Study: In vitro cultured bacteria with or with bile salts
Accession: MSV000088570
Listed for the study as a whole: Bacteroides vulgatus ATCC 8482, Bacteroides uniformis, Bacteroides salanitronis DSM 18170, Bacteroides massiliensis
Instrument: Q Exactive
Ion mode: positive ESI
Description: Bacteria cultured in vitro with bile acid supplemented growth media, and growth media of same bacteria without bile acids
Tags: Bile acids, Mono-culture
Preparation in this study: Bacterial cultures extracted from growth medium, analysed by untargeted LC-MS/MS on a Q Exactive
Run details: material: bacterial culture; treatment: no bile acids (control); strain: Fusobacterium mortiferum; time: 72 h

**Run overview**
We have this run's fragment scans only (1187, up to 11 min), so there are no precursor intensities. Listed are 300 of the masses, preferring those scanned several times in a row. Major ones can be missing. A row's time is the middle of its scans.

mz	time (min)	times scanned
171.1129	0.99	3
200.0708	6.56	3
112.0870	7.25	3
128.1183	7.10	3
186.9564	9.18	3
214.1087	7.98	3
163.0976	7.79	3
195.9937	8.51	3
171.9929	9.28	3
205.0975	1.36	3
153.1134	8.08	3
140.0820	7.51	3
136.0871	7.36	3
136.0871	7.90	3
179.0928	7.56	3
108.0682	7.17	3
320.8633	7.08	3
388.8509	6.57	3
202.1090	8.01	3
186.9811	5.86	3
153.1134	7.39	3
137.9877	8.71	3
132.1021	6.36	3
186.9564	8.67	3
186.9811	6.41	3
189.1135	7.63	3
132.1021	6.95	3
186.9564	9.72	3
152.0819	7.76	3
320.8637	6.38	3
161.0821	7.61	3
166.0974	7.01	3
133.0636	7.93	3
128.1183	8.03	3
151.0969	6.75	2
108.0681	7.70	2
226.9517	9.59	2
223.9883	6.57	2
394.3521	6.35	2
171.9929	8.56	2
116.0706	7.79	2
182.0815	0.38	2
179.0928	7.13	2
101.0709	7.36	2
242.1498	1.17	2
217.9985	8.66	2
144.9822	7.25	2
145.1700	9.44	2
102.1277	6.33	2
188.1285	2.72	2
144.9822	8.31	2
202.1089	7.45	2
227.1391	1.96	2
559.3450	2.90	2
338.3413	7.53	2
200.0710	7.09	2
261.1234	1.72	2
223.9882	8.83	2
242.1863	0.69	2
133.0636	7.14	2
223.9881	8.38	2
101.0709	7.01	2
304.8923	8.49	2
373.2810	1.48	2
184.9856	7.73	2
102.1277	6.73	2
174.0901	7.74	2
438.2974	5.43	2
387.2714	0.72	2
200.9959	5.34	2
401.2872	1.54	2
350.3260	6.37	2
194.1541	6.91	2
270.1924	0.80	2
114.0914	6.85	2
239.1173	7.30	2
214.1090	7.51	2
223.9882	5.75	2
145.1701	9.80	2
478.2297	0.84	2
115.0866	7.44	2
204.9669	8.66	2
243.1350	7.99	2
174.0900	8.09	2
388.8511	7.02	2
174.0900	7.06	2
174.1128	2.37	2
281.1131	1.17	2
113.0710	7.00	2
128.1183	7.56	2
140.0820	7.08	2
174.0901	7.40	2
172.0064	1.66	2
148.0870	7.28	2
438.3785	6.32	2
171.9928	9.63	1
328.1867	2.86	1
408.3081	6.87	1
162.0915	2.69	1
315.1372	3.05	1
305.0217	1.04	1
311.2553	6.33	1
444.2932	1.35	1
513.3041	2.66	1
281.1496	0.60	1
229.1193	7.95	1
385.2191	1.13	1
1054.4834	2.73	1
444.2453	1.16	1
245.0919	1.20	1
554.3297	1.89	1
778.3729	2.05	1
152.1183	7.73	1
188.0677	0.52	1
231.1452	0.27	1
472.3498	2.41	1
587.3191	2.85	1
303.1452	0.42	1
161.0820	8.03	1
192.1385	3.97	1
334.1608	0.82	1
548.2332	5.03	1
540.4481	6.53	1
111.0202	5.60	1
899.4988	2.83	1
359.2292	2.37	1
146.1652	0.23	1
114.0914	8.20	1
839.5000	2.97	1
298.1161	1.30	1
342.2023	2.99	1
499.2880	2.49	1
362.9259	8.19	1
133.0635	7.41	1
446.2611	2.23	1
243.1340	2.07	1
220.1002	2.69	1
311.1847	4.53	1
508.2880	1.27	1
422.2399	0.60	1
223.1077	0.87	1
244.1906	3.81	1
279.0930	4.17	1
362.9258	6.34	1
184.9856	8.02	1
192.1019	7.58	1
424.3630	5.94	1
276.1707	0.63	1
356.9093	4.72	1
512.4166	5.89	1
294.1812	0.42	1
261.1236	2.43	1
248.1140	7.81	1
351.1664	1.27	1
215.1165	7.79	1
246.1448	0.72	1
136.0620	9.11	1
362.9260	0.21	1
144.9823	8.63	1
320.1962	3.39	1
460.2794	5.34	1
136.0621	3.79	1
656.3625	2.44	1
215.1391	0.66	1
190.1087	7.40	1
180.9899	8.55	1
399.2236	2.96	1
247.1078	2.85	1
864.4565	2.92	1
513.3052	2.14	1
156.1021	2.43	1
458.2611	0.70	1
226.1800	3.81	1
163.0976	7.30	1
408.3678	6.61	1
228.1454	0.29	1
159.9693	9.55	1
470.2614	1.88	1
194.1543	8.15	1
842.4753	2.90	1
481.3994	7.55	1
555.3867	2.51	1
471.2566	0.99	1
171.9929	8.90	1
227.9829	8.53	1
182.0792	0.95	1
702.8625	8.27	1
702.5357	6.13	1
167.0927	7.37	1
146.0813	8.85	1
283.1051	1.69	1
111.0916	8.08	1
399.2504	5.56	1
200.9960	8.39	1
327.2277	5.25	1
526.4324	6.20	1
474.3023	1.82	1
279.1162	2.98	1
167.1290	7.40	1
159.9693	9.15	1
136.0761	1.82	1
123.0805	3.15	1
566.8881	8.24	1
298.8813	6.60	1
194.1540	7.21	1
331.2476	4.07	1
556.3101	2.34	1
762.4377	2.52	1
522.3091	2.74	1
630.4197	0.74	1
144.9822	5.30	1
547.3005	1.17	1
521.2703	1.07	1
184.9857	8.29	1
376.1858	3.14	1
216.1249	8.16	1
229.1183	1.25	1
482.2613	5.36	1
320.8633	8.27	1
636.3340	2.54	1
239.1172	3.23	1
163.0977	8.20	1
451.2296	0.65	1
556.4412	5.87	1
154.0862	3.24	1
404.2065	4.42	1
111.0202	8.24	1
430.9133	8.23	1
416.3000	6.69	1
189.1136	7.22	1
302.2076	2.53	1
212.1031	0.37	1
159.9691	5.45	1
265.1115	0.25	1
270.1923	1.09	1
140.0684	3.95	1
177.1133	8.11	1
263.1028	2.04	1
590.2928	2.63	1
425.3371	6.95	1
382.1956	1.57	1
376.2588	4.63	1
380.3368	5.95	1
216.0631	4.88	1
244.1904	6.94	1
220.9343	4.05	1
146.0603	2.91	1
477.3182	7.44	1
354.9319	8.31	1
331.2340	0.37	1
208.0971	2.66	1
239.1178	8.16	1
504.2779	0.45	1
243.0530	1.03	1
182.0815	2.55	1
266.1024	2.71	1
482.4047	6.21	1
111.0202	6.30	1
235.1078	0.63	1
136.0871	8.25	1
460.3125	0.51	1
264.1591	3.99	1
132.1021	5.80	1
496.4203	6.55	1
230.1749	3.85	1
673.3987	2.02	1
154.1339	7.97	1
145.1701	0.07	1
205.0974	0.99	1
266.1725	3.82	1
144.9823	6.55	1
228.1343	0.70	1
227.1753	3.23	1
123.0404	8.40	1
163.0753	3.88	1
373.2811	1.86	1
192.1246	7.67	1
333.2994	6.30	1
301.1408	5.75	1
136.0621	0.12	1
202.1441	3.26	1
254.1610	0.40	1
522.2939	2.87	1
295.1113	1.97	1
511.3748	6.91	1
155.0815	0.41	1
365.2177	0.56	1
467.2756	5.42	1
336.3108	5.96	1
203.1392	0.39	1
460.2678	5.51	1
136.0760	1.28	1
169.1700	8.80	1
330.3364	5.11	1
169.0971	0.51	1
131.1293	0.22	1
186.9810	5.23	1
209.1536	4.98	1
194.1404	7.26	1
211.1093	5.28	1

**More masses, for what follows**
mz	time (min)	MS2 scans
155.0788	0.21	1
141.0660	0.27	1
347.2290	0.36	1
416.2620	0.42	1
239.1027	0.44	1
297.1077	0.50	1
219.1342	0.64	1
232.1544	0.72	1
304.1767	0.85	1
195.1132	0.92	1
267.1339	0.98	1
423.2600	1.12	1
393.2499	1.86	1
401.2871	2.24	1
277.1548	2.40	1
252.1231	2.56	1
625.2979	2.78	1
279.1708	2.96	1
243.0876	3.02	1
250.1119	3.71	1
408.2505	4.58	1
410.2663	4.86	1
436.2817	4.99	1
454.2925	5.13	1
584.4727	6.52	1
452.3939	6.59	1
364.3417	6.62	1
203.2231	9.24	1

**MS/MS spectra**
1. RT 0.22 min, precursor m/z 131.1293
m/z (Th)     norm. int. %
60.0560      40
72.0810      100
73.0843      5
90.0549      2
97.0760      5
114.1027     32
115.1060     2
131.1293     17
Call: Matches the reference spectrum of Agmatine. Formula C5H14N4, ion [M+H]+, structure N=C(N)NCCCCN. Class: Organic nitrogen compounds > Organonitrogen compounds.
Annotated peaks:
- 72.0810 C4H10N+
- 114.1027 C5H12N3+
- 131.1293 precursor

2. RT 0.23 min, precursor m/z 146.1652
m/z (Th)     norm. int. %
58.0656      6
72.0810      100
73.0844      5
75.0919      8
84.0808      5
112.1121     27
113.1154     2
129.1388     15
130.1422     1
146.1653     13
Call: [M+H]+, C7H19N3, C(CN)CNCCCCN, spermidine [level 2]. (Organic nitrogen compounds > Organonitrogen compounds).
Annotated peaks:
- 58.0656 C3H8N+
- 72.0810 C4H10N+
- 75.0919 C3H11N2+
- 129.1388 C7H17N2+
- 146.1653 precursor

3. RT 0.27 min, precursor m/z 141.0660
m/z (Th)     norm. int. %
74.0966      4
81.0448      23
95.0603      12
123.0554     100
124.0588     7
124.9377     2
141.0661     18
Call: Tentatively imidazole propionate, O=C(O)CCc1c[nH]cn1 (C6H8N2O2, [M+H]+). Class: Azoles.
Annotated peaks:
- 81.0448 C4H5N2+
- 95.0603 C5H7N2+
- 123.0554 C6H7N2O+
- 141.0661 precursor
Structure candidates for C6H8N2O2 [M+H]+, most likely first:
- imidazole propionate, O=C(O)CCc1c[nH]cn1 53%
- 2-(1,2-dihydropyrazin-2-yl)acetic acid, O=C(O)CC1C=NC=CN1 5%
- something else 42%

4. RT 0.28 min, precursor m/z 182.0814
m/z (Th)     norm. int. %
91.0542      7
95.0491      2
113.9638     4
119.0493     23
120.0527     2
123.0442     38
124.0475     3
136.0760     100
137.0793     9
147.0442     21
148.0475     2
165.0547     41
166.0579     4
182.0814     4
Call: Tyrosine, C9H11NO3, [M+H]+, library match (level 2). SMILES NC(Cc1ccc(O)cc1)C(=O)O. Belongs to Carboxylic acids and derivatives.
Annotated peaks:
- 91.0542 C7H7+
- 95.0491 C6H7O+
- 119.0493 C8H7O+
- 123.0442 C7H7O2+
- 136.0760 C8H10NO+
- 147.0442 C9H7O2+
- 165.0547 C9H9O3+
- 182.0814 precursor

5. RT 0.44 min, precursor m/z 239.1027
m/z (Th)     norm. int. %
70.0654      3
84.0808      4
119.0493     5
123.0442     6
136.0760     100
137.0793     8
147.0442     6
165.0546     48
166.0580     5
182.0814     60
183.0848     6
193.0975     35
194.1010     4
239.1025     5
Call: Gly-Tyr, C11H14N2O4, [M+H]+, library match (level 2). SMILES NCC(=O)NC(Cc1ccc(O)cc1)C(=O)O. Compound class: Carboxylic acids and derivatives.
Annotated peaks:
- 70.0654 C4H8N+
- 84.0808 C5H10N+
- 119.0493 C8H7O+
- 123.0442 C7H7O2+
- 136.0760 C8H10NO+ tyrosine immonium
- 147.0442 C9H7O2+
- 165.0546 C9H9O3+
- 182.0814 C9H12NO3+
- 193.0975 C10H13N2O2+
- 239.1025 precursor

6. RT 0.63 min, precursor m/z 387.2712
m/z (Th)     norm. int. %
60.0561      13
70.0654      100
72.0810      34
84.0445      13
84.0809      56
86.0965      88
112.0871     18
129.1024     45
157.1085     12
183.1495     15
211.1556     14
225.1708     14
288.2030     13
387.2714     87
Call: [M+H]+ of C17H34N6O4; a weak lead is Ile-Arg-Val, CCC(C)C(N)C(=O)NC(CCCN=C(N)N)C(=O)NC(C(=O)O)C(C)C or something close to it.
Annotated peaks:
- 70.0654 C4H8N+
- 72.0810 C4H10N+
- 84.0445 C4H6NO+
- 84.0809 C5H10N+
- 86.0965 C5H12N+
- 112.0871 C5H10N3+
- 129.1024 C6H13N2O+
- 157.1085 C6H13N4O+
- 183.1495 C10H19N2O+
- 211.1556 C10H19N4O+
- 225.1708 C11H21N4O+
- 288.2030 C12H26N5O3+
- 387.2714 precursor

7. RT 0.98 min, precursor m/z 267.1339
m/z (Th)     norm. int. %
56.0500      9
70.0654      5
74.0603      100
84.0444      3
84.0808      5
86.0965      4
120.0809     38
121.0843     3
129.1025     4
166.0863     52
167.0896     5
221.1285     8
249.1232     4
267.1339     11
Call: [M+H]+ of H-Thr-Phe-OH (C13H18N2O4); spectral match. CC(O)C(N)C(=O)NC(Cc1ccccc1)C(=O)O. Compound class: Organic acids and derivatives / Carboxylic acids and derivatives.
Annotated peaks:
- 56.0500 C3H6N+
- 70.0654 C4H8N+
- 74.0603 C3H8NO+
- 84.0444 C4H6NO+
- 84.0808 C5H10N+
- 86.0965 C5H12N+
- 120.0809 C8H10N+ phenylalanine immonium
- 166.0863 C9H12NO2+
- 221.1285 C12H17N2O2+
- 249.1232 C13H17N2O3+
- 267.1339 precursor

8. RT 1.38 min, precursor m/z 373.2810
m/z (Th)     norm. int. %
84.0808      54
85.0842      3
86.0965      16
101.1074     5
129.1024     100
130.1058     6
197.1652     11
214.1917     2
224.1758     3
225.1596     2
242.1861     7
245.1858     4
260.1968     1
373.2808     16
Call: [M+H]+ of C18H36N4O4; a weak lead is Leu-Lys-Leu, CC(C)CC(N)C(=O)NC(CCCCN)C(=O)NC(CC(C)C)C(=O)O or something close to it. Class: Polypeptides.
Annotated peaks:
- 84.0808 C5H10N+
- 86.0965 C5H12N+
- 101.1074 C5H13N2+
- 129.1024 C6H13N2O+
- 197.1652 C11H21N2O+
- 242.1861 C12H24N3O2+
- 245.1858 C12H25N2O3+
- 373.2808 precursor

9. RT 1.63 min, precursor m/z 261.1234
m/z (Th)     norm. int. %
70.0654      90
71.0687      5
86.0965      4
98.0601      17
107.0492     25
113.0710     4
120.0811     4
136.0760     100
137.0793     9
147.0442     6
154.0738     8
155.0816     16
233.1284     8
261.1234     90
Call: Neutral formula C14H16N2O3 ([M+H]+); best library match cyclo(tyrosyl-prolyl), SMILES O=C1C(Cc2ccc(O)cc2)N=C(O)C2CCCN12. (Organic acids and derivatives > Carboxylic acids and derivatives).
Annotated peaks:
- 70.0654 C4H8N+ pyrrolinium (proline/pyrrolidine immonium)
- 98.0601 C5H8NO+
- 107.0492 C7H7O+ hydroxybenzyl
- 113.0710 C5H9N2O+
- 136.0760 C8H10NO+ tyrosine immonium
- 147.0442 C9H7O2+
- 155.0816 C7H11N2O2+
- 233.1284 C13H17N2O2+
- 261.1234 precursor

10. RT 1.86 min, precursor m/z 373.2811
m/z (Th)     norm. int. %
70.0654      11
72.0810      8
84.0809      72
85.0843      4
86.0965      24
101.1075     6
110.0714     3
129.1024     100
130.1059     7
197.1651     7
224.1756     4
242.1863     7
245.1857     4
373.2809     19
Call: [M+H]+ of C18H36N4O4; a weak lead is Lys-Ile-Leu, CCC(C)C(NC(=O)C(N)CCCCN)C(=O)NC(CC(C)C)C(=O)O or something close to it. Class: Polypeptides.
Annotated peaks:
- 70.0654 C4H8N+
- 72.0810 C4H10N+
- 84.0809 C5H10N+
- 86.0965 C5H12N+
- 101.1075 C5H13N2+
- 129.1024 C6H13N2O+
- 197.1651 C11H21N2O+
- 242.1863 C12H24N3O2+
- 373.2809 precursor

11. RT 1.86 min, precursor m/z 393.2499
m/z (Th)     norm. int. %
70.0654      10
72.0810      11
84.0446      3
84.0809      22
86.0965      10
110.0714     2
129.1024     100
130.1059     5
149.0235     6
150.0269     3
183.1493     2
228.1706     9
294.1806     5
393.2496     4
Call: [M+H]+ of C20H32N4O4; a weak lead is Val-Lys-Phe, CC(C)C(N)C(=O)NC(CCCCN)C(=O)NC(Cc1ccccc1)C(=O)O or something close to it. Class: Polypeptides.
Annotated peaks:
- 70.0654 C4H8N+
- 72.0810 C4H10N+
- 84.0809 C5H10N+
- 86.0965 C5H12N+
- 129.1024 C6H13N2O+
- 149.0235 C8H5O3+
- 228.1706 C11H22N3O2+
- 294.1806 C15H24N3O3+
- 393.2496 precursor

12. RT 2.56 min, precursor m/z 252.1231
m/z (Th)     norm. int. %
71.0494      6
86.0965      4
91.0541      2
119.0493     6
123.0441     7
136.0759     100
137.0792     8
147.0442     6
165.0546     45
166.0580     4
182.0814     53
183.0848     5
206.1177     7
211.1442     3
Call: Level 2: Tyr-C4:0 | C13H17NO4 | [M+H]+ | CCCC(=O)NC(Cc1ccc(O)cc1)C(=O)O.
Annotated peaks:
- 71.0494 C4H7O+
- 91.0541 C7H7+ benzyl/tropylium
- 119.0493 C8H7O+
- 123.0441 C7H7O2+
- 136.0759 C8H10NO+ tyrosine immonium
- 147.0442 C9H7O2+
- 165.0546 C9H9O3+
- 182.0814 C9H12NO3+
- 206.1177 C12H16NO2+

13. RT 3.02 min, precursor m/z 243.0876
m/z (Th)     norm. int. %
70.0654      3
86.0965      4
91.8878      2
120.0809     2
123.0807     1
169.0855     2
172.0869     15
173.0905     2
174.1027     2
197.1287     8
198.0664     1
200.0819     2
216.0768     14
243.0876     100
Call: [M+H]+ of C12H10N4O2, probably lumichrome, Cc1cc2nc3[nH]c(=O)[nH]c(=O)c3nc2cc1C. Class: Pteridines and derivatives.
Annotated peaks:
- 172.0869 C10H10N3+
- 198.0664 C11H8N3O+
- 200.0819 C11H10N3O+
- 216.0768 C11H10N3O2+
- 243.0876 precursor
Structure candidates for C12H10N4O2 [M+H]+, most likely first:
- lumichrome, Cc1cc2nc3[nH]c(=O)[nH]c(=O)c3nc2cc1C 71%
- 8,9-dimethyl-1H-pyrimido[5,4-c]cinnoline-2,4-dione, Cc1cc2nnc3c(=O)[nH]c(=O)[nH]c3c2cc1C 10%
- 1,8-dimethylbenzo[g]pteridine-2,4-dione, Cc1ccc2nc3c(=O)[nH]c(=O)n(C)c3nc2c1 4%
- something else 15%

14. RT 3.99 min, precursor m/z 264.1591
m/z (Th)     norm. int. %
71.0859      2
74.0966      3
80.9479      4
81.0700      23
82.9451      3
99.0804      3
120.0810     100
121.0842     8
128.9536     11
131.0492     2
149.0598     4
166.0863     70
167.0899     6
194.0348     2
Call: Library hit: Phe-C6:0; C15H21NO3; [M+H]+; CCCCCC(=O)NC(Cc1ccccc1)C(=O)O.
Annotated peaks:
- 71.0859 C5H11+
- 99.0804 C6H11O+
- 120.0810 C8H10N+ phenylalanine immonium
- 131.0492 C9H7O+
- 149.0598 C9H9O2+
- 166.0863 C9H12NO2+

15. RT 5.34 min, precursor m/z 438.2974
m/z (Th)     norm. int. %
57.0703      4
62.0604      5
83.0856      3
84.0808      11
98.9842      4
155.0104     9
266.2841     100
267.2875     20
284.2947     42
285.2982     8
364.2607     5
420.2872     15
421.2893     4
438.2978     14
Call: LPE O-16:1, C21H44NO6P, [M+H]+ (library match). The chain is known only by its carbons and double bonds. Belongs to ether lysophosphatidylethanolamine.
Annotated peaks:
- 83.0856 C6H11+
- 84.0808 C5H10N+
- 98.9842 H4O4P+
- 155.0104 C3H8O5P+
- 266.2841 C18H36N+
- 284.2947 C18H38NO+
- 364.2607 C18H39NO4P+
- 420.2872 C21H43NO5P+
- 438.2978 precursor

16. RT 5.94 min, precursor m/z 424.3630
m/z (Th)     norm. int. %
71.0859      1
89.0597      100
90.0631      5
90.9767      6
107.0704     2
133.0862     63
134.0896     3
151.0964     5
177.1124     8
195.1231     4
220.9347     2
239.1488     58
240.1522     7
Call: Likely Laureth-5, CCCCCCCCCCCCOCCOCCOCCOCCOCCO or a close isomer (C22H46O6, [M+NH4]+). Class: Organooxygen compounds.
Annotated peaks:
- 151.0964 C6H15O4+
- 195.1231 C8H19O5+
- 239.1488 C10H23O6+
Structure candidates for C22H46O6 [M+NH4]+, most likely first:
- Laureth-5, CCCCCCCCCCCCOCCOCCOCCOCCOCCO 49%
- CCCCCCCCCCC(C)OCCOCCOCCOCCOCCO 17%
- CCCCCCCCCC(CC)OCCOCCOCCOCCOCCO 9%
- CCCCCCCC(CCCC)OCCOCCOCCOCCOCCO 4%
- something else 21%

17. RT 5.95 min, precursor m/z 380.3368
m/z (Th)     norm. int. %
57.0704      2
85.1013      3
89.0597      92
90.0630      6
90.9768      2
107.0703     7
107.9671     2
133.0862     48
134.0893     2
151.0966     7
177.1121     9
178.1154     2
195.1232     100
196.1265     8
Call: [M+NH4]+ of C20H42O5; a weak lead is 3,6,9,12-Tetraoxatetracosan-1-ol, CCCCCCCCCCCCOCCOCCOCCOCCO or something close to it. Class: Organooxygen compounds.
Annotated peaks:
- 107.0703 C4H11O3+
- 151.0966 C6H15O4+
- 195.1232 C8H19O5+

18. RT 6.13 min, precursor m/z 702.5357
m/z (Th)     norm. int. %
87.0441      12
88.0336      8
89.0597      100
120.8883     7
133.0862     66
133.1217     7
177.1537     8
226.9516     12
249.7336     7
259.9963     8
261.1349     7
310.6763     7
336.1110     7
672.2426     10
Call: [M+NH4]+ of C35H72O12; a weak lead is CCCCCCCCCCCCCOCCOCCOCCOCCOCCOCCOCCOCCOCCOCCOCCO or something close to it. Class: Organooxygen compounds.
Annotated peaks:
- 87.0441 C4H7O2+
- 89.0597 C4H9O2+
- 133.0862 C6H13O3+
- 133.1217 C7H17O2+

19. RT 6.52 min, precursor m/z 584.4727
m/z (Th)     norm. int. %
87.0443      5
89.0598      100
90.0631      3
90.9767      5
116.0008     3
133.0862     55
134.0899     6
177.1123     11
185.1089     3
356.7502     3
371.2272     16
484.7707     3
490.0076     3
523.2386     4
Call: [M+NH4]+ of C30H62O9; a weak lead is CCCCCCCCCCCCCCOCCOCCOCCOCCOCCOCCOCCOCCO or something close to it. Class: Organooxygen compounds.
Annotated peaks:
- 87.0443 C4H7O2+
- 89.0598 C4H9O2+
- 133.0862 C6H13O3+
- 177.1123 C8H17O4+
- 371.2272 C16H35O9+

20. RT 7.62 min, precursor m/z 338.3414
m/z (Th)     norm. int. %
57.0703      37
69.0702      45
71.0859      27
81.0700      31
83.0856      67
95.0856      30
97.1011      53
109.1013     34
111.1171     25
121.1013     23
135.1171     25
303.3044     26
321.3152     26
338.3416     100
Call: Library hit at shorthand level: FA 22:1 amide | C22H43NO | [M+H]+. (fatty acid amide).
Annotated peaks:
- 57.0703 C4H9+
- 69.0702 C5H9+
- 71.0859 C5H11+
- 81.0700 C6H9+
- 83.0856 C6H11+
- 95.0856 C7H11+
- 97.1011 C7H13+
- 109.1013 C8H13+
- 111.1171 C8H15+
- 121.1013 C9H13+
- 135.1171 C10H15+
- 303.3044 C22H39+
- 321.3152 C22H41O+
- 338.3416 precursor

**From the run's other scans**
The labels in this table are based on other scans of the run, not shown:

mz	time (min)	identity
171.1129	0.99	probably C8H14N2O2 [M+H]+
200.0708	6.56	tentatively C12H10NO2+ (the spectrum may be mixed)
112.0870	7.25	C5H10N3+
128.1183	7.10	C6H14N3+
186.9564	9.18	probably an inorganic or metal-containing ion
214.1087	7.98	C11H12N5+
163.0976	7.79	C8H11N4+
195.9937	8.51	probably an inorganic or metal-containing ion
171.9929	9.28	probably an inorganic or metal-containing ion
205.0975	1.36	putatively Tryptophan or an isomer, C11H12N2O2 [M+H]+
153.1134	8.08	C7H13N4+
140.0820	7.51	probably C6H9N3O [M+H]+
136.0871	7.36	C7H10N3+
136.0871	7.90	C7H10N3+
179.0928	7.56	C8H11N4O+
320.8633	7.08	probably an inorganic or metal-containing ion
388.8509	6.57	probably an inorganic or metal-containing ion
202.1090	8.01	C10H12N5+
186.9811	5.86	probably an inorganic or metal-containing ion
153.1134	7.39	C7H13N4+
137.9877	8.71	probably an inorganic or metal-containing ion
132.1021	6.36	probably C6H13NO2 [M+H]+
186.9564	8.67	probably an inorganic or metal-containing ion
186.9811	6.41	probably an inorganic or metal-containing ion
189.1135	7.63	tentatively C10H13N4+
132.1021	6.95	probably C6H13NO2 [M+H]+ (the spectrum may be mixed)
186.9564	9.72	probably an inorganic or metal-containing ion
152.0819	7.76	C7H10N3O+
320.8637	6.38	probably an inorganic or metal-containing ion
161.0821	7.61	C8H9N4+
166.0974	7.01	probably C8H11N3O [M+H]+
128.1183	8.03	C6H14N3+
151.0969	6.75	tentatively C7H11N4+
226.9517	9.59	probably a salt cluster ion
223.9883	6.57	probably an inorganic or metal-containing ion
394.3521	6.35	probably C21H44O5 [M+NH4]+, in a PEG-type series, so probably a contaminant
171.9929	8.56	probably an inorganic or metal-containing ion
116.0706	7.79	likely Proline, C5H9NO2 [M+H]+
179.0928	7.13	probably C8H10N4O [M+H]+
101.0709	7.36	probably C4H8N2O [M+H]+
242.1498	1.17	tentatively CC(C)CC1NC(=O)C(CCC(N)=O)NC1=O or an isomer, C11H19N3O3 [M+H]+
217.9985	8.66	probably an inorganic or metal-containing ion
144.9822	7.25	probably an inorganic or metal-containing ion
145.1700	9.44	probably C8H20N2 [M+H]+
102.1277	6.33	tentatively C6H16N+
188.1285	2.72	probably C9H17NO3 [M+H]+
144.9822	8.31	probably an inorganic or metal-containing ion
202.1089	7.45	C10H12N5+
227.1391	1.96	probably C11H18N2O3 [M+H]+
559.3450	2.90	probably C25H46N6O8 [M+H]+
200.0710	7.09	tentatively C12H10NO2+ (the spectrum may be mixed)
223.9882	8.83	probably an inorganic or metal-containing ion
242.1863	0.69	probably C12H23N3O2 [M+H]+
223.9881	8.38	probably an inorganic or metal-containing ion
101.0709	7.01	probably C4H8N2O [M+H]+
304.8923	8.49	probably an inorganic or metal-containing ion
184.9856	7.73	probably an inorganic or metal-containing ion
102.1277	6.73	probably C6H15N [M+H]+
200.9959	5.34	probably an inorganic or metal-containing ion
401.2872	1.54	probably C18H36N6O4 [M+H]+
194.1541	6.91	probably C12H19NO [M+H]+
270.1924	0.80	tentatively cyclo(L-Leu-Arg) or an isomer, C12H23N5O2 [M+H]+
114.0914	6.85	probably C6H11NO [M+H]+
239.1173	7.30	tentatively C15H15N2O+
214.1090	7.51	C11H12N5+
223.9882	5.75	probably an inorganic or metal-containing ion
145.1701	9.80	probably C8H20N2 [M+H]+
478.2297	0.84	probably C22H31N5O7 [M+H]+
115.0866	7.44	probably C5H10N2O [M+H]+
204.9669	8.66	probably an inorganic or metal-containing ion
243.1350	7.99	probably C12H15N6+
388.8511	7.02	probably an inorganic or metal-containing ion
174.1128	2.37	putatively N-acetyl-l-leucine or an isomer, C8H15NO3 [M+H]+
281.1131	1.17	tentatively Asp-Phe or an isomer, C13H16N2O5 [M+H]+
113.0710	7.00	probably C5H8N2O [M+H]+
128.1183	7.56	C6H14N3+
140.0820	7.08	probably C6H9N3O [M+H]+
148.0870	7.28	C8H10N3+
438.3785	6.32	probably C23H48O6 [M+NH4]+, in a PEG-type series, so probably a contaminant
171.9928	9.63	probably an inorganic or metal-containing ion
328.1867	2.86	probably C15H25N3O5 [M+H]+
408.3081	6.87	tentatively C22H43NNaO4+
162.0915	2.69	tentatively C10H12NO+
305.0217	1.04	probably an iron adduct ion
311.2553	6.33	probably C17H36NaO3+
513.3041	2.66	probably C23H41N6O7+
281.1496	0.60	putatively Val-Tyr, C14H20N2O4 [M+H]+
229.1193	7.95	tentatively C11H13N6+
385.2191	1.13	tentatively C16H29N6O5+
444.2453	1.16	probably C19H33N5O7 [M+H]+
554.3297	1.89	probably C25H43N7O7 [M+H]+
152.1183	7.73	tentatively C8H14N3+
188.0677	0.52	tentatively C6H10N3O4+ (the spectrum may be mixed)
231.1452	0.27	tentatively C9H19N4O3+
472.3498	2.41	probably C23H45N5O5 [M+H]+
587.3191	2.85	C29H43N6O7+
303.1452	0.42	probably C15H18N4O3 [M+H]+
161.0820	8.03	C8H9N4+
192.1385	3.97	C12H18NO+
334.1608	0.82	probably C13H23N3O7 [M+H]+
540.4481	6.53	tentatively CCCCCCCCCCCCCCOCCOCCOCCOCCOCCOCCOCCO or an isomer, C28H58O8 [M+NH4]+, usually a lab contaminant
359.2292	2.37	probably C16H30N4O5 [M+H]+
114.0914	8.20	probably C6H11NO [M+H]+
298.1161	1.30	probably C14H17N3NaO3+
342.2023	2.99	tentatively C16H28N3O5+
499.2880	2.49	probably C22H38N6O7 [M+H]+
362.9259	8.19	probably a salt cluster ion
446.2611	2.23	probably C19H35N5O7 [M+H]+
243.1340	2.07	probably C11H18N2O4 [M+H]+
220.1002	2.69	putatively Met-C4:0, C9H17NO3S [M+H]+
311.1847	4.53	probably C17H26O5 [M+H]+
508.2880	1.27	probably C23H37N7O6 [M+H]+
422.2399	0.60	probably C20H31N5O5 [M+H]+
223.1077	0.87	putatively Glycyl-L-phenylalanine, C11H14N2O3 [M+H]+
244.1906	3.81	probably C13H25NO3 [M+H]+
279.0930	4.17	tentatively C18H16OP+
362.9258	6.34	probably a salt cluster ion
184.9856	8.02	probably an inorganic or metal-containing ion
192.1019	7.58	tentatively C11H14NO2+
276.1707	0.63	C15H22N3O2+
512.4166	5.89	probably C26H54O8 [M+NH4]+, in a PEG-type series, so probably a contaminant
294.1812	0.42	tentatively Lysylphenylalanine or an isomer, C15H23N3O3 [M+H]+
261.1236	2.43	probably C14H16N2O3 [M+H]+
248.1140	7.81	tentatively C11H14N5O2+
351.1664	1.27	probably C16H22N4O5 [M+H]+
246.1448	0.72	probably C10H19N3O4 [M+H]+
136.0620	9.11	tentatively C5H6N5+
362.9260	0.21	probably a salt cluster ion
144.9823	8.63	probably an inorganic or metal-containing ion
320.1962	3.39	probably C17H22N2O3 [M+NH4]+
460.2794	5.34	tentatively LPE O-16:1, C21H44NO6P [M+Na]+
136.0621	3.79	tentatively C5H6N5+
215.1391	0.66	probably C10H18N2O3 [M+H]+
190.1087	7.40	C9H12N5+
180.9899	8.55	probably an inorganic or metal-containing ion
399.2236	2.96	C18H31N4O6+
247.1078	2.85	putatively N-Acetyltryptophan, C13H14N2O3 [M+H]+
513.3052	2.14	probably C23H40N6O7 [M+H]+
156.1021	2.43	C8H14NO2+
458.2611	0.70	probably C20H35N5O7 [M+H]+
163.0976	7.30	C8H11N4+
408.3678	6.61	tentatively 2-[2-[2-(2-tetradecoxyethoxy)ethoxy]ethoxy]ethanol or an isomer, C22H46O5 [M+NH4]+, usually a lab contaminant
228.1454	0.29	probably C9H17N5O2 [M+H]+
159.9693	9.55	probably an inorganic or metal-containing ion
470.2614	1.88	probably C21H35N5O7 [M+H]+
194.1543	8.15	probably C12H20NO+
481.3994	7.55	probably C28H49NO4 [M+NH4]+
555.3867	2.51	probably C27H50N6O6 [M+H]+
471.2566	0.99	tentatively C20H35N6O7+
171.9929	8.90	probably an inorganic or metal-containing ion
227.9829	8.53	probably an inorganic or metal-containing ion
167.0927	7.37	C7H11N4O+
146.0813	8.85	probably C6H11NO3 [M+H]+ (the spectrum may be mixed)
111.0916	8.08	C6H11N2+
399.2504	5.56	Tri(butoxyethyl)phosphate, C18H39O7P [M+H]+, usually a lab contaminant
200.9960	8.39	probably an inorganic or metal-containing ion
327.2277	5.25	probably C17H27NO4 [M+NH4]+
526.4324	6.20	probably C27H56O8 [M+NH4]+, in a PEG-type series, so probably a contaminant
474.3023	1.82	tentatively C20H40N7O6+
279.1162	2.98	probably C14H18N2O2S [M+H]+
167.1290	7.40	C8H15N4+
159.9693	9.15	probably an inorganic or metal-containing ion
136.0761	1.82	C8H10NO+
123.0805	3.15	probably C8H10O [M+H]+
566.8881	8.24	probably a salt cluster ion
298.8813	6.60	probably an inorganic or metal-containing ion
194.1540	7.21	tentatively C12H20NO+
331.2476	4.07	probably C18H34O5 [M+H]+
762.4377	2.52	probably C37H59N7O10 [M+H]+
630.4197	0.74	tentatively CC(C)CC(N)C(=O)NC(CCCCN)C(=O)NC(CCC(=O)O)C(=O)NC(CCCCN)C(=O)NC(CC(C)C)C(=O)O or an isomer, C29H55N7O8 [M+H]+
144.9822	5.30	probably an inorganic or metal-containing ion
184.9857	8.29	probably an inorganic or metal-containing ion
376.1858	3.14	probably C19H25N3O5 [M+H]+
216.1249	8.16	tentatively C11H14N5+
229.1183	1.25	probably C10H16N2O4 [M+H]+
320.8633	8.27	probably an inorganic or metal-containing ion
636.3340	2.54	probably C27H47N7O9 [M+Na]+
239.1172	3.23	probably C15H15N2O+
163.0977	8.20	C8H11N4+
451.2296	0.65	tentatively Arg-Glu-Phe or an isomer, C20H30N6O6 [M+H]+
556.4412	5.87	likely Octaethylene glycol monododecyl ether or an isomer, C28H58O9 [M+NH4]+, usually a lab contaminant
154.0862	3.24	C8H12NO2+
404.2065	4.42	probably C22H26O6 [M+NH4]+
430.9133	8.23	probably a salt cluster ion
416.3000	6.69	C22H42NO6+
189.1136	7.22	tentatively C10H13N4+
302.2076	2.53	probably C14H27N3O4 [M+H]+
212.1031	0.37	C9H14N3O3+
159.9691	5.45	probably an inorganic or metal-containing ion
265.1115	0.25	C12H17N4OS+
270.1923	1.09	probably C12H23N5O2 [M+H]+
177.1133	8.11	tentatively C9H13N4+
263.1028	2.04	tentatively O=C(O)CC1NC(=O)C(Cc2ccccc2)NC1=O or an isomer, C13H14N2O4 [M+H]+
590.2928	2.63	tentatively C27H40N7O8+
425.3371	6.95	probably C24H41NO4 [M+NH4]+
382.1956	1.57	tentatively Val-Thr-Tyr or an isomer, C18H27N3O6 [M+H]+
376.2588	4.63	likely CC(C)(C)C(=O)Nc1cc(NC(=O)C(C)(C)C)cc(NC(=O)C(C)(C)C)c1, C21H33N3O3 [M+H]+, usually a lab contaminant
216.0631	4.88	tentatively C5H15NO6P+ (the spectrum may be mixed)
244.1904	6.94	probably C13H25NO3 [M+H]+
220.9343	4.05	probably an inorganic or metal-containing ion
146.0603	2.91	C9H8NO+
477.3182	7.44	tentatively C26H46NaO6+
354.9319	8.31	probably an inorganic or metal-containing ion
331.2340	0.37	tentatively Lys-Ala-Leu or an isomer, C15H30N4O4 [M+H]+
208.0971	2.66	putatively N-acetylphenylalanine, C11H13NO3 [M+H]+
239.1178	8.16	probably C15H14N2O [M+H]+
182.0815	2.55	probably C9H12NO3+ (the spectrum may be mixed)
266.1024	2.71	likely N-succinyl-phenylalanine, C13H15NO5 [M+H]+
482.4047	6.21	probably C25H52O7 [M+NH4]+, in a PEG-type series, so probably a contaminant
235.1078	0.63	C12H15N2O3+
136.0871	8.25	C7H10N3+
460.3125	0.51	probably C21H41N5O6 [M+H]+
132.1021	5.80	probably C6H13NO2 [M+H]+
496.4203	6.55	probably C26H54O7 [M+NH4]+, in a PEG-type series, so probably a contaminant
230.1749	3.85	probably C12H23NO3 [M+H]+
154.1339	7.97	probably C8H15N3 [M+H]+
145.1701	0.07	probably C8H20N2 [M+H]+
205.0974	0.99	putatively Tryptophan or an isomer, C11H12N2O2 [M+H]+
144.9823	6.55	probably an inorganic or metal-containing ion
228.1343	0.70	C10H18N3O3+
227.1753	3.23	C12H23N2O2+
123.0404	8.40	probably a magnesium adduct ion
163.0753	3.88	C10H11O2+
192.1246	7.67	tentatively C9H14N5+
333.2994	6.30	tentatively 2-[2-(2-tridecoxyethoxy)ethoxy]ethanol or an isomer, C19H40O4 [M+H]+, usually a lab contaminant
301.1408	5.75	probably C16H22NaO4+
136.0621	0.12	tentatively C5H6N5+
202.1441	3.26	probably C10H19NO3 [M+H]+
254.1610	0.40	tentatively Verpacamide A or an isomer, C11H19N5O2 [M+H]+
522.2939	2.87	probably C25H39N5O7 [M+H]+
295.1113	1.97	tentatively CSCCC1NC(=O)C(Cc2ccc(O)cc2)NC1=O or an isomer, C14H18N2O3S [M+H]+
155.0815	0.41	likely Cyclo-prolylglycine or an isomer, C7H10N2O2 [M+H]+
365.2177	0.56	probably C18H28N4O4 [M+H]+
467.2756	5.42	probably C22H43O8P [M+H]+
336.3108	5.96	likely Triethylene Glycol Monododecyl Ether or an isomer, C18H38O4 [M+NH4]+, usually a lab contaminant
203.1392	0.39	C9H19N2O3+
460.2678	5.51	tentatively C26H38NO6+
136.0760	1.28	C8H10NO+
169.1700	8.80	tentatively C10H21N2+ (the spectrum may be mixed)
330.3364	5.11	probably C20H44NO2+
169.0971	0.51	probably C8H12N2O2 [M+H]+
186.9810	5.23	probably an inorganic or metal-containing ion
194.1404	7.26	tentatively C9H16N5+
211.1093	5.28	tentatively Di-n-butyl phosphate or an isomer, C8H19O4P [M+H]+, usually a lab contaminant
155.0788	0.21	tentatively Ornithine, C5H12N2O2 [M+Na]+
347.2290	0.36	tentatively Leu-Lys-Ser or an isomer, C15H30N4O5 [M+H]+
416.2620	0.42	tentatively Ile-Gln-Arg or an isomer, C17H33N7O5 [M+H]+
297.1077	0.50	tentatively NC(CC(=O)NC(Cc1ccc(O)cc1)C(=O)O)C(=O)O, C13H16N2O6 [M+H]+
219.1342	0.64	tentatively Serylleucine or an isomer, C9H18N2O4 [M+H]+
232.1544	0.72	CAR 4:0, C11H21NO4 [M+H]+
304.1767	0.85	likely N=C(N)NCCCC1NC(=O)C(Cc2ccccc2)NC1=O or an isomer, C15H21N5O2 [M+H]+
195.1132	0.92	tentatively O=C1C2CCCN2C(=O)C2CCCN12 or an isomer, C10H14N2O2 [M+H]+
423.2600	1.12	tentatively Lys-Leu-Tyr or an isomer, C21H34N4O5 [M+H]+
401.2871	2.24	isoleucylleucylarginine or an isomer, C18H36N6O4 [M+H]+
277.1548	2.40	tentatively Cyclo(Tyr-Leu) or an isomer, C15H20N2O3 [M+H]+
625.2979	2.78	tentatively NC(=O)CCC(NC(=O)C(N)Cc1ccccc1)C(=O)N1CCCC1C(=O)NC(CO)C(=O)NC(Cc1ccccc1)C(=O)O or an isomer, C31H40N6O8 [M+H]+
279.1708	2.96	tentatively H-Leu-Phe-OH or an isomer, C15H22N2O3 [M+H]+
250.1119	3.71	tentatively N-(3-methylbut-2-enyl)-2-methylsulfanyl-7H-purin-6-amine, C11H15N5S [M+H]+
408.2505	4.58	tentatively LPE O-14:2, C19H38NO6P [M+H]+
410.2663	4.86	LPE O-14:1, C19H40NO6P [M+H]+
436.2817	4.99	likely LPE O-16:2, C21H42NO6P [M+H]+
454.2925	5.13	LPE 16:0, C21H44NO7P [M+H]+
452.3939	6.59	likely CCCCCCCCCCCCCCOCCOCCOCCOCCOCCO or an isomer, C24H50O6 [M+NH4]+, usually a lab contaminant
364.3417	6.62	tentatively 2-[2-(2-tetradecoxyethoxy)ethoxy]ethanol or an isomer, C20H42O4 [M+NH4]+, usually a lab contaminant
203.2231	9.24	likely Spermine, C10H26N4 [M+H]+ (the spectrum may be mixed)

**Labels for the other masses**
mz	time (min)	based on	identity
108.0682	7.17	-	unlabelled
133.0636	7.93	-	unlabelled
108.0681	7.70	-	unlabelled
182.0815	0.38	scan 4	putatively Tyrosine, C9H11NO3 [M+H]+
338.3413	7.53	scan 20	putatively FA 22:1 amide, C22H43NO [M+H]+, usually a lab contaminant
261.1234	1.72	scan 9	putatively cyclo(tyrosyl-prolyl), C14H16N2O3 [M+H]+
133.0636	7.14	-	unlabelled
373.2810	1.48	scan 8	tentatively Leu-Lys-Leu or an isomer, C18H36N4O4 [M+H]+
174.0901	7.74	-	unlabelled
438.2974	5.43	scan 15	putatively LPE O-16:1, C21H44NO6P [M+H]+
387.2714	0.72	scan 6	tentatively Ile-Arg-Val or an isomer, C17H34N6O4 [M+H]+
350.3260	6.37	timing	probably [M+NH4]+ of the molecule that gives 333.2994 (tentatively 2-[2-(2-tridecoxyethoxy)ethoxy]ethanol or an isomer), usually a lab contaminant
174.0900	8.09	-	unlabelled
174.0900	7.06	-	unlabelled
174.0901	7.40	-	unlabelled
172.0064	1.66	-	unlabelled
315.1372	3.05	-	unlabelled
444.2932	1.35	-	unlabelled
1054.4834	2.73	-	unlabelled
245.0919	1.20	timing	probably [M+H-2H2O]+ of the molecule that gives 281.1131 (tentatively Asp-Phe or an isomer)
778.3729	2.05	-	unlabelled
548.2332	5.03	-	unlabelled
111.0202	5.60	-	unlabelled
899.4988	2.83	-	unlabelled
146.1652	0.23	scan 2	putatively spermidine, C7H19N3 [M+H]+
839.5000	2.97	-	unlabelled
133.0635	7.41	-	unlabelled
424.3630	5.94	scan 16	likely Laureth-5 or an isomer, C22H46O6 [M+NH4]+, usually a lab contaminant
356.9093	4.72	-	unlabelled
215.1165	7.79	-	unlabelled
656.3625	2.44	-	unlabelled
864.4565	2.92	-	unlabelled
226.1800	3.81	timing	probably [M+H-H2O]+ of the molecule that gives 244.1906 (C13H25NO3)
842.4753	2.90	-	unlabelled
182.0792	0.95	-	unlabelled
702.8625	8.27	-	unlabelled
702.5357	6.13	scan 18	tentatively CCCCCCCCCCCCCOCCOCCOCCOCCOCCOCCOCCOCCOCCOCCOCCO or an isomer, C35H72O12 [M+NH4]+, usually a lab contaminant
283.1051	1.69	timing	probably [M+Na]+ of the molecule that gives 261.1234 (putatively cyclo(tyrosyl-prolyl))
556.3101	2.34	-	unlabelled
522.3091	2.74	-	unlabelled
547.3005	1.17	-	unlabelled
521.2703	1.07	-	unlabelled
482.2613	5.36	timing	probably [M+2Na-H]+ of the molecule that gives 438.2974 (putatively LPE O-16:1)
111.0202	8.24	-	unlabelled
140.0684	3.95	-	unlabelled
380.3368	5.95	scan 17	tentatively 3,6,9,12-Tetraoxatetracosan-1-ol or an isomer, C20H42O5 [M+NH4]+, usually a lab contaminant
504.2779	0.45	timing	probably [M+2Na-H]+ of the molecule that gives 460.3125 (C21H41N5O6)
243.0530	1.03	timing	probably [M+K]+ of the molecule that gives 205.0974 (putatively Tryptophan or an isomer)
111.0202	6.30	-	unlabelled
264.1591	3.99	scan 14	putatively Phe-C6:0, C15H21NO3 [M+H]+
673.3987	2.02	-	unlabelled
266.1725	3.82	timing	probably [M+Na]+ of the molecule that gives 244.1906 (C13H25NO3)
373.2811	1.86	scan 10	tentatively Lys-Ile-Leu or an isomer, C18H36N4O4 [M+H]+
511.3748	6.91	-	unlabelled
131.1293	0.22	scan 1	putatively Agmatine, C5H14N4 [M+H]+
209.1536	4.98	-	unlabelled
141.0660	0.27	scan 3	tentatively imidazole propionate, C6H8N2O2 [M+H]+
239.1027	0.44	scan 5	putatively Gly-Tyr, C11H14N2O4 [M+H]+
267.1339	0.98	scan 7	putatively H-Thr-Phe-OH, C13H18N2O4 [M+H]+
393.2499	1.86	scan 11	tentatively Val-Lys-Phe or an isomer, C20H32N4O4 [M+H]+
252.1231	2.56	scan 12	putatively Tyr-C4:0, C13H17NO4 [M+H]+
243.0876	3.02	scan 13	likely lumichrome, C12H10N4O2 [M+H]+
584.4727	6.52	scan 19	tentatively CCCCCCCCCCCCCCOCCOCCOCCOCCOCCOCCOCCOCCO or an isomer, C30H62O9 [M+NH4]+, usually a lab contaminant

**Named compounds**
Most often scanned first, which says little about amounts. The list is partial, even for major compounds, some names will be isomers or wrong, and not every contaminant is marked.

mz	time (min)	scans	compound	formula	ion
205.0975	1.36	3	putatively Tryptophan or an isomer	C11H12N2O2	[M+H]+
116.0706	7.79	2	likely Proline	C5H9NO2	[M+H]+
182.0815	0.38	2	putatively Tyrosine	C9H11NO3	[M+H]+
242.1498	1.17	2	tentatively CC(C)CC1NC(=O)C(CCC(N)=O)NC1=O or an isomer	C11H19N3O3	[M+H]+
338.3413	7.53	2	putatively FA 22:1 amide, usually a lab contaminant	C22H43NO	[M+H]+
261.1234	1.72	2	putatively cyclo(tyrosyl-prolyl)	C14H16N2O3	[M+H]+
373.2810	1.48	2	tentatively Leu-Lys-Leu or an isomer	C18H36N4O4	[M+H]+
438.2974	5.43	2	putatively LPE O-16:1	C21H44NO6P	[M+H]+
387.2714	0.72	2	tentatively Ile-Arg-Val or an isomer	C17H34N6O4	[M+H]+
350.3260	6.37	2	tentatively 2-[2-(2-tridecoxyethoxy)ethoxy]ethanol or an isomer, usually a lab contaminant	C19H40O4	probably [M+NH4]+
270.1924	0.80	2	tentatively cyclo(L-Leu-Arg) or an isomer	C12H23N5O2	[M+H]+
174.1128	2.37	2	putatively N-acetyl-l-leucine or an isomer	C8H15NO3	[M+H]+
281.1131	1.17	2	tentatively Asp-Phe or an isomer	C13H16N2O5	[M+H]+
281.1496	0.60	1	putatively Val-Tyr	C14H20N2O4	[M+H]+
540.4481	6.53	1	tentatively CCCCCCCCCCCCCCOCCOCCOCCOCCOCCOCCOCCO or an isomer, usually a lab contaminant	C28H58O8	[M+NH4]+
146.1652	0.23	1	putatively spermidine	C7H19N3	[M+H]+
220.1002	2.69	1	putatively Met-C4:0	C9H17NO3S	[M+H]+
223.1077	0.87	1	putatively Glycyl-L-phenylalanine	C11H14N2O3	[M+H]+
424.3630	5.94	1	likely Laureth-5 or an isomer, usually a lab contaminant	C22H46O6	[M+NH4]+
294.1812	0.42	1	tentatively Lysylphenylalanine or an isomer	C15H23N3O3	[M+H]+
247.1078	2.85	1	putatively N-Acetyltryptophan	C13H14N2O3	[M+H]+
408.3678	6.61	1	tentatively 2-[2-[2-(2-tetradecoxyethoxy)ethoxy]ethoxy]ethanol or an isomer, usually a lab contaminant	C22H46O5	[M+NH4]+
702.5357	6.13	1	tentatively CCCCCCCCCCCCCOCCOCCOCCOCCOCCOCCOCCOCCOCCOCCOCCO or an isomer, usually a lab contaminant	C35H72O12	[M+NH4]+
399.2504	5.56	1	Tri(butoxyethyl)phosphate, usually a lab contaminant	C18H39O7P	[M+H]+
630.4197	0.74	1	tentatively CC(C)CC(N)C(=O)NC(CCCCN)C(=O)NC(CCC(=O)O)C(=O)NC(CCCCN)C(=O)NC(CC(C)C)C(=O)O or an isomer	C29H55N7O8	[M+H]+
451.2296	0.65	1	tentatively Arg-Glu-Phe or an isomer	C20H30N6O6	[M+H]+
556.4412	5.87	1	likely Octaethylene glycol monododecyl ether or an isomer, usually a lab contaminant	C28H58O9	[M+NH4]+
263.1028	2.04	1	tentatively O=C(O)CC1NC(=O)C(Cc2ccccc2)NC1=O or an isomer	C13H14N2O4	[M+H]+
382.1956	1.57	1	tentatively Val-Thr-Tyr or an isomer	C18H27N3O6	[M+H]+
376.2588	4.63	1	likely CC(C)(C)C(=O)Nc1cc(NC(=O)C(C)(C)C)cc(NC(=O)C(C)(C)C)c1, usually a lab contaminant	C21H33N3O3	[M+H]+
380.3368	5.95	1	tentatively 3,6,9,12-Tetraoxatetracosan-1-ol or an isomer, usually a lab contaminant	C20H42O5	[M+NH4]+
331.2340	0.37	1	tentatively Lys-Ala-Leu or an isomer	C15H30N4O4	[M+H]+
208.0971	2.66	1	putatively N-acetylphenylalanine	C11H13NO3	[M+H]+
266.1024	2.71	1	likely N-succinyl-phenylalanine	C13H15NO5	[M+H]+
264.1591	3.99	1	putatively Phe-C6:0	C15H21NO3	[M+H]+
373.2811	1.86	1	tentatively Lys-Ile-Leu or an isomer	C18H36N4O4	[M+H]+
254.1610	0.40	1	tentatively Verpacamide A or an isomer	C11H19N5O2	[M+H]+
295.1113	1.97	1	tentatively CSCCC1NC(=O)C(Cc2ccc(O)cc2)NC1=O or an isomer	C14H18N2O3S	[M+H]+
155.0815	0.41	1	likely Cyclo-prolylglycine or an isomer	C7H10N2O2	[M+H]+
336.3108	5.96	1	likely Triethylene Glycol Monododecyl Ether or an isomer, usually a lab contaminant	C18H38O4	[M+NH4]+
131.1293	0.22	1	putatively Agmatine	C5H14N4	[M+H]+
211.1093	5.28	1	tentatively Di-n-butyl phosphate or an isomer, usually a lab contaminant	C8H19O4P	[M+H]+
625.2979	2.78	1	tentatively NC(=O)CCC(NC(=O)C(N)Cc1ccccc1)C(=O)N1CCCC1C(=O)NC(CO)C(=O)NC(Cc1ccccc1)C(=O)O or an isomer	C31H40N6O8	[M+H]+
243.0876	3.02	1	likely lumichrome	C12H10N4O2	[M+H]+
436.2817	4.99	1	likely LPE O-16:2	C21H42NO6P	[M+H]+
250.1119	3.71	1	tentatively N-(3-methylbut-2-enyl)-2-methylsulfanyl-7H-purin-6-amine	C11H15N5S	[M+H]+
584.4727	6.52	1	tentatively CCCCCCCCCCCCCCOCCOCCOCCOCCOCCOCCOCCOCCO or an isomer, usually a lab contaminant	C30H62O9	[M+NH4]+
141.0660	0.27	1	tentatively imidazole propionate	C6H8N2O2	[M+H]+
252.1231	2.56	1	putatively Tyr-C4:0	C13H17NO4	[M+H]+
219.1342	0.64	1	tentatively Serylleucine or an isomer	C9H18N2O4	[M+H]+
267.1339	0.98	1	putatively H-Thr-Phe-OH	C13H18N2O4	[M+H]+
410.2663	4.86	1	LPE O-14:1	C19H40NO6P	[M+H]+
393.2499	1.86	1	tentatively Val-Lys-Phe or an isomer	C20H32N4O4	[M+H]+
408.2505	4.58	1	tentatively LPE O-14:2	C19H38NO6P	[M+H]+
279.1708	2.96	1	tentatively H-Leu-Phe-OH or an isomer	C15H22N2O3	[M+H]+
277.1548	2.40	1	tentatively Cyclo(Tyr-Leu) or an isomer	C15H20N2O3	[M+H]+
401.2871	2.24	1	isoleucylleucylarginine or an isomer	C18H36N6O4	[M+H]+
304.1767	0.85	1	likely N=C(N)NCCCC1NC(=O)C(Cc2ccccc2)NC1=O or an isomer	C15H21N5O2	[M+H]+
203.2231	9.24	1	likely Spermine (the spectrum may be mixed)	C10H26N4	[M+H]+
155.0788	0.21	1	tentatively Ornithine	C5H12N2O2	[M+Na]+
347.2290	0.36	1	tentatively Leu-Lys-Ser or an isomer	C15H30N4O5	[M+H]+
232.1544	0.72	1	CAR 4:0	C11H21NO4	[M+H]+
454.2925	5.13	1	LPE 16:0	C21H44NO7P	[M+H]+
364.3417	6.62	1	tentatively 2-[2-(2-tetradecoxyethoxy)ethoxy]ethanol or an isomer, usually a lab contaminant	C20H42O4	[M+NH4]+
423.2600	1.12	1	tentatively Lys-Leu-Tyr or an isomer	C21H34N4O5	[M+H]+
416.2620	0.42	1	tentatively Ile-Gln-Arg or an isomer	C17H33N7O5	[M+H]+
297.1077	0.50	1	tentatively NC(CC(=O)NC(Cc1ccc(O)cc1)C(=O)O)C(=O)O	C13H16N2O6	[M+H]+
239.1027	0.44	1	putatively Gly-Tyr	C11H14N2O4	[M+H]+
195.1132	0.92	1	tentatively O=C1C2CCCN2C(=O)C2CCCN12 or an isomer	C10H14N2O2	[M+H]+
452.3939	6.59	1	likely CCCCCCCCCCCCCCOCCOCCOCCOCCOCCO or an isomer, usually a lab contaminant	C24H50O6	[M+NH4]+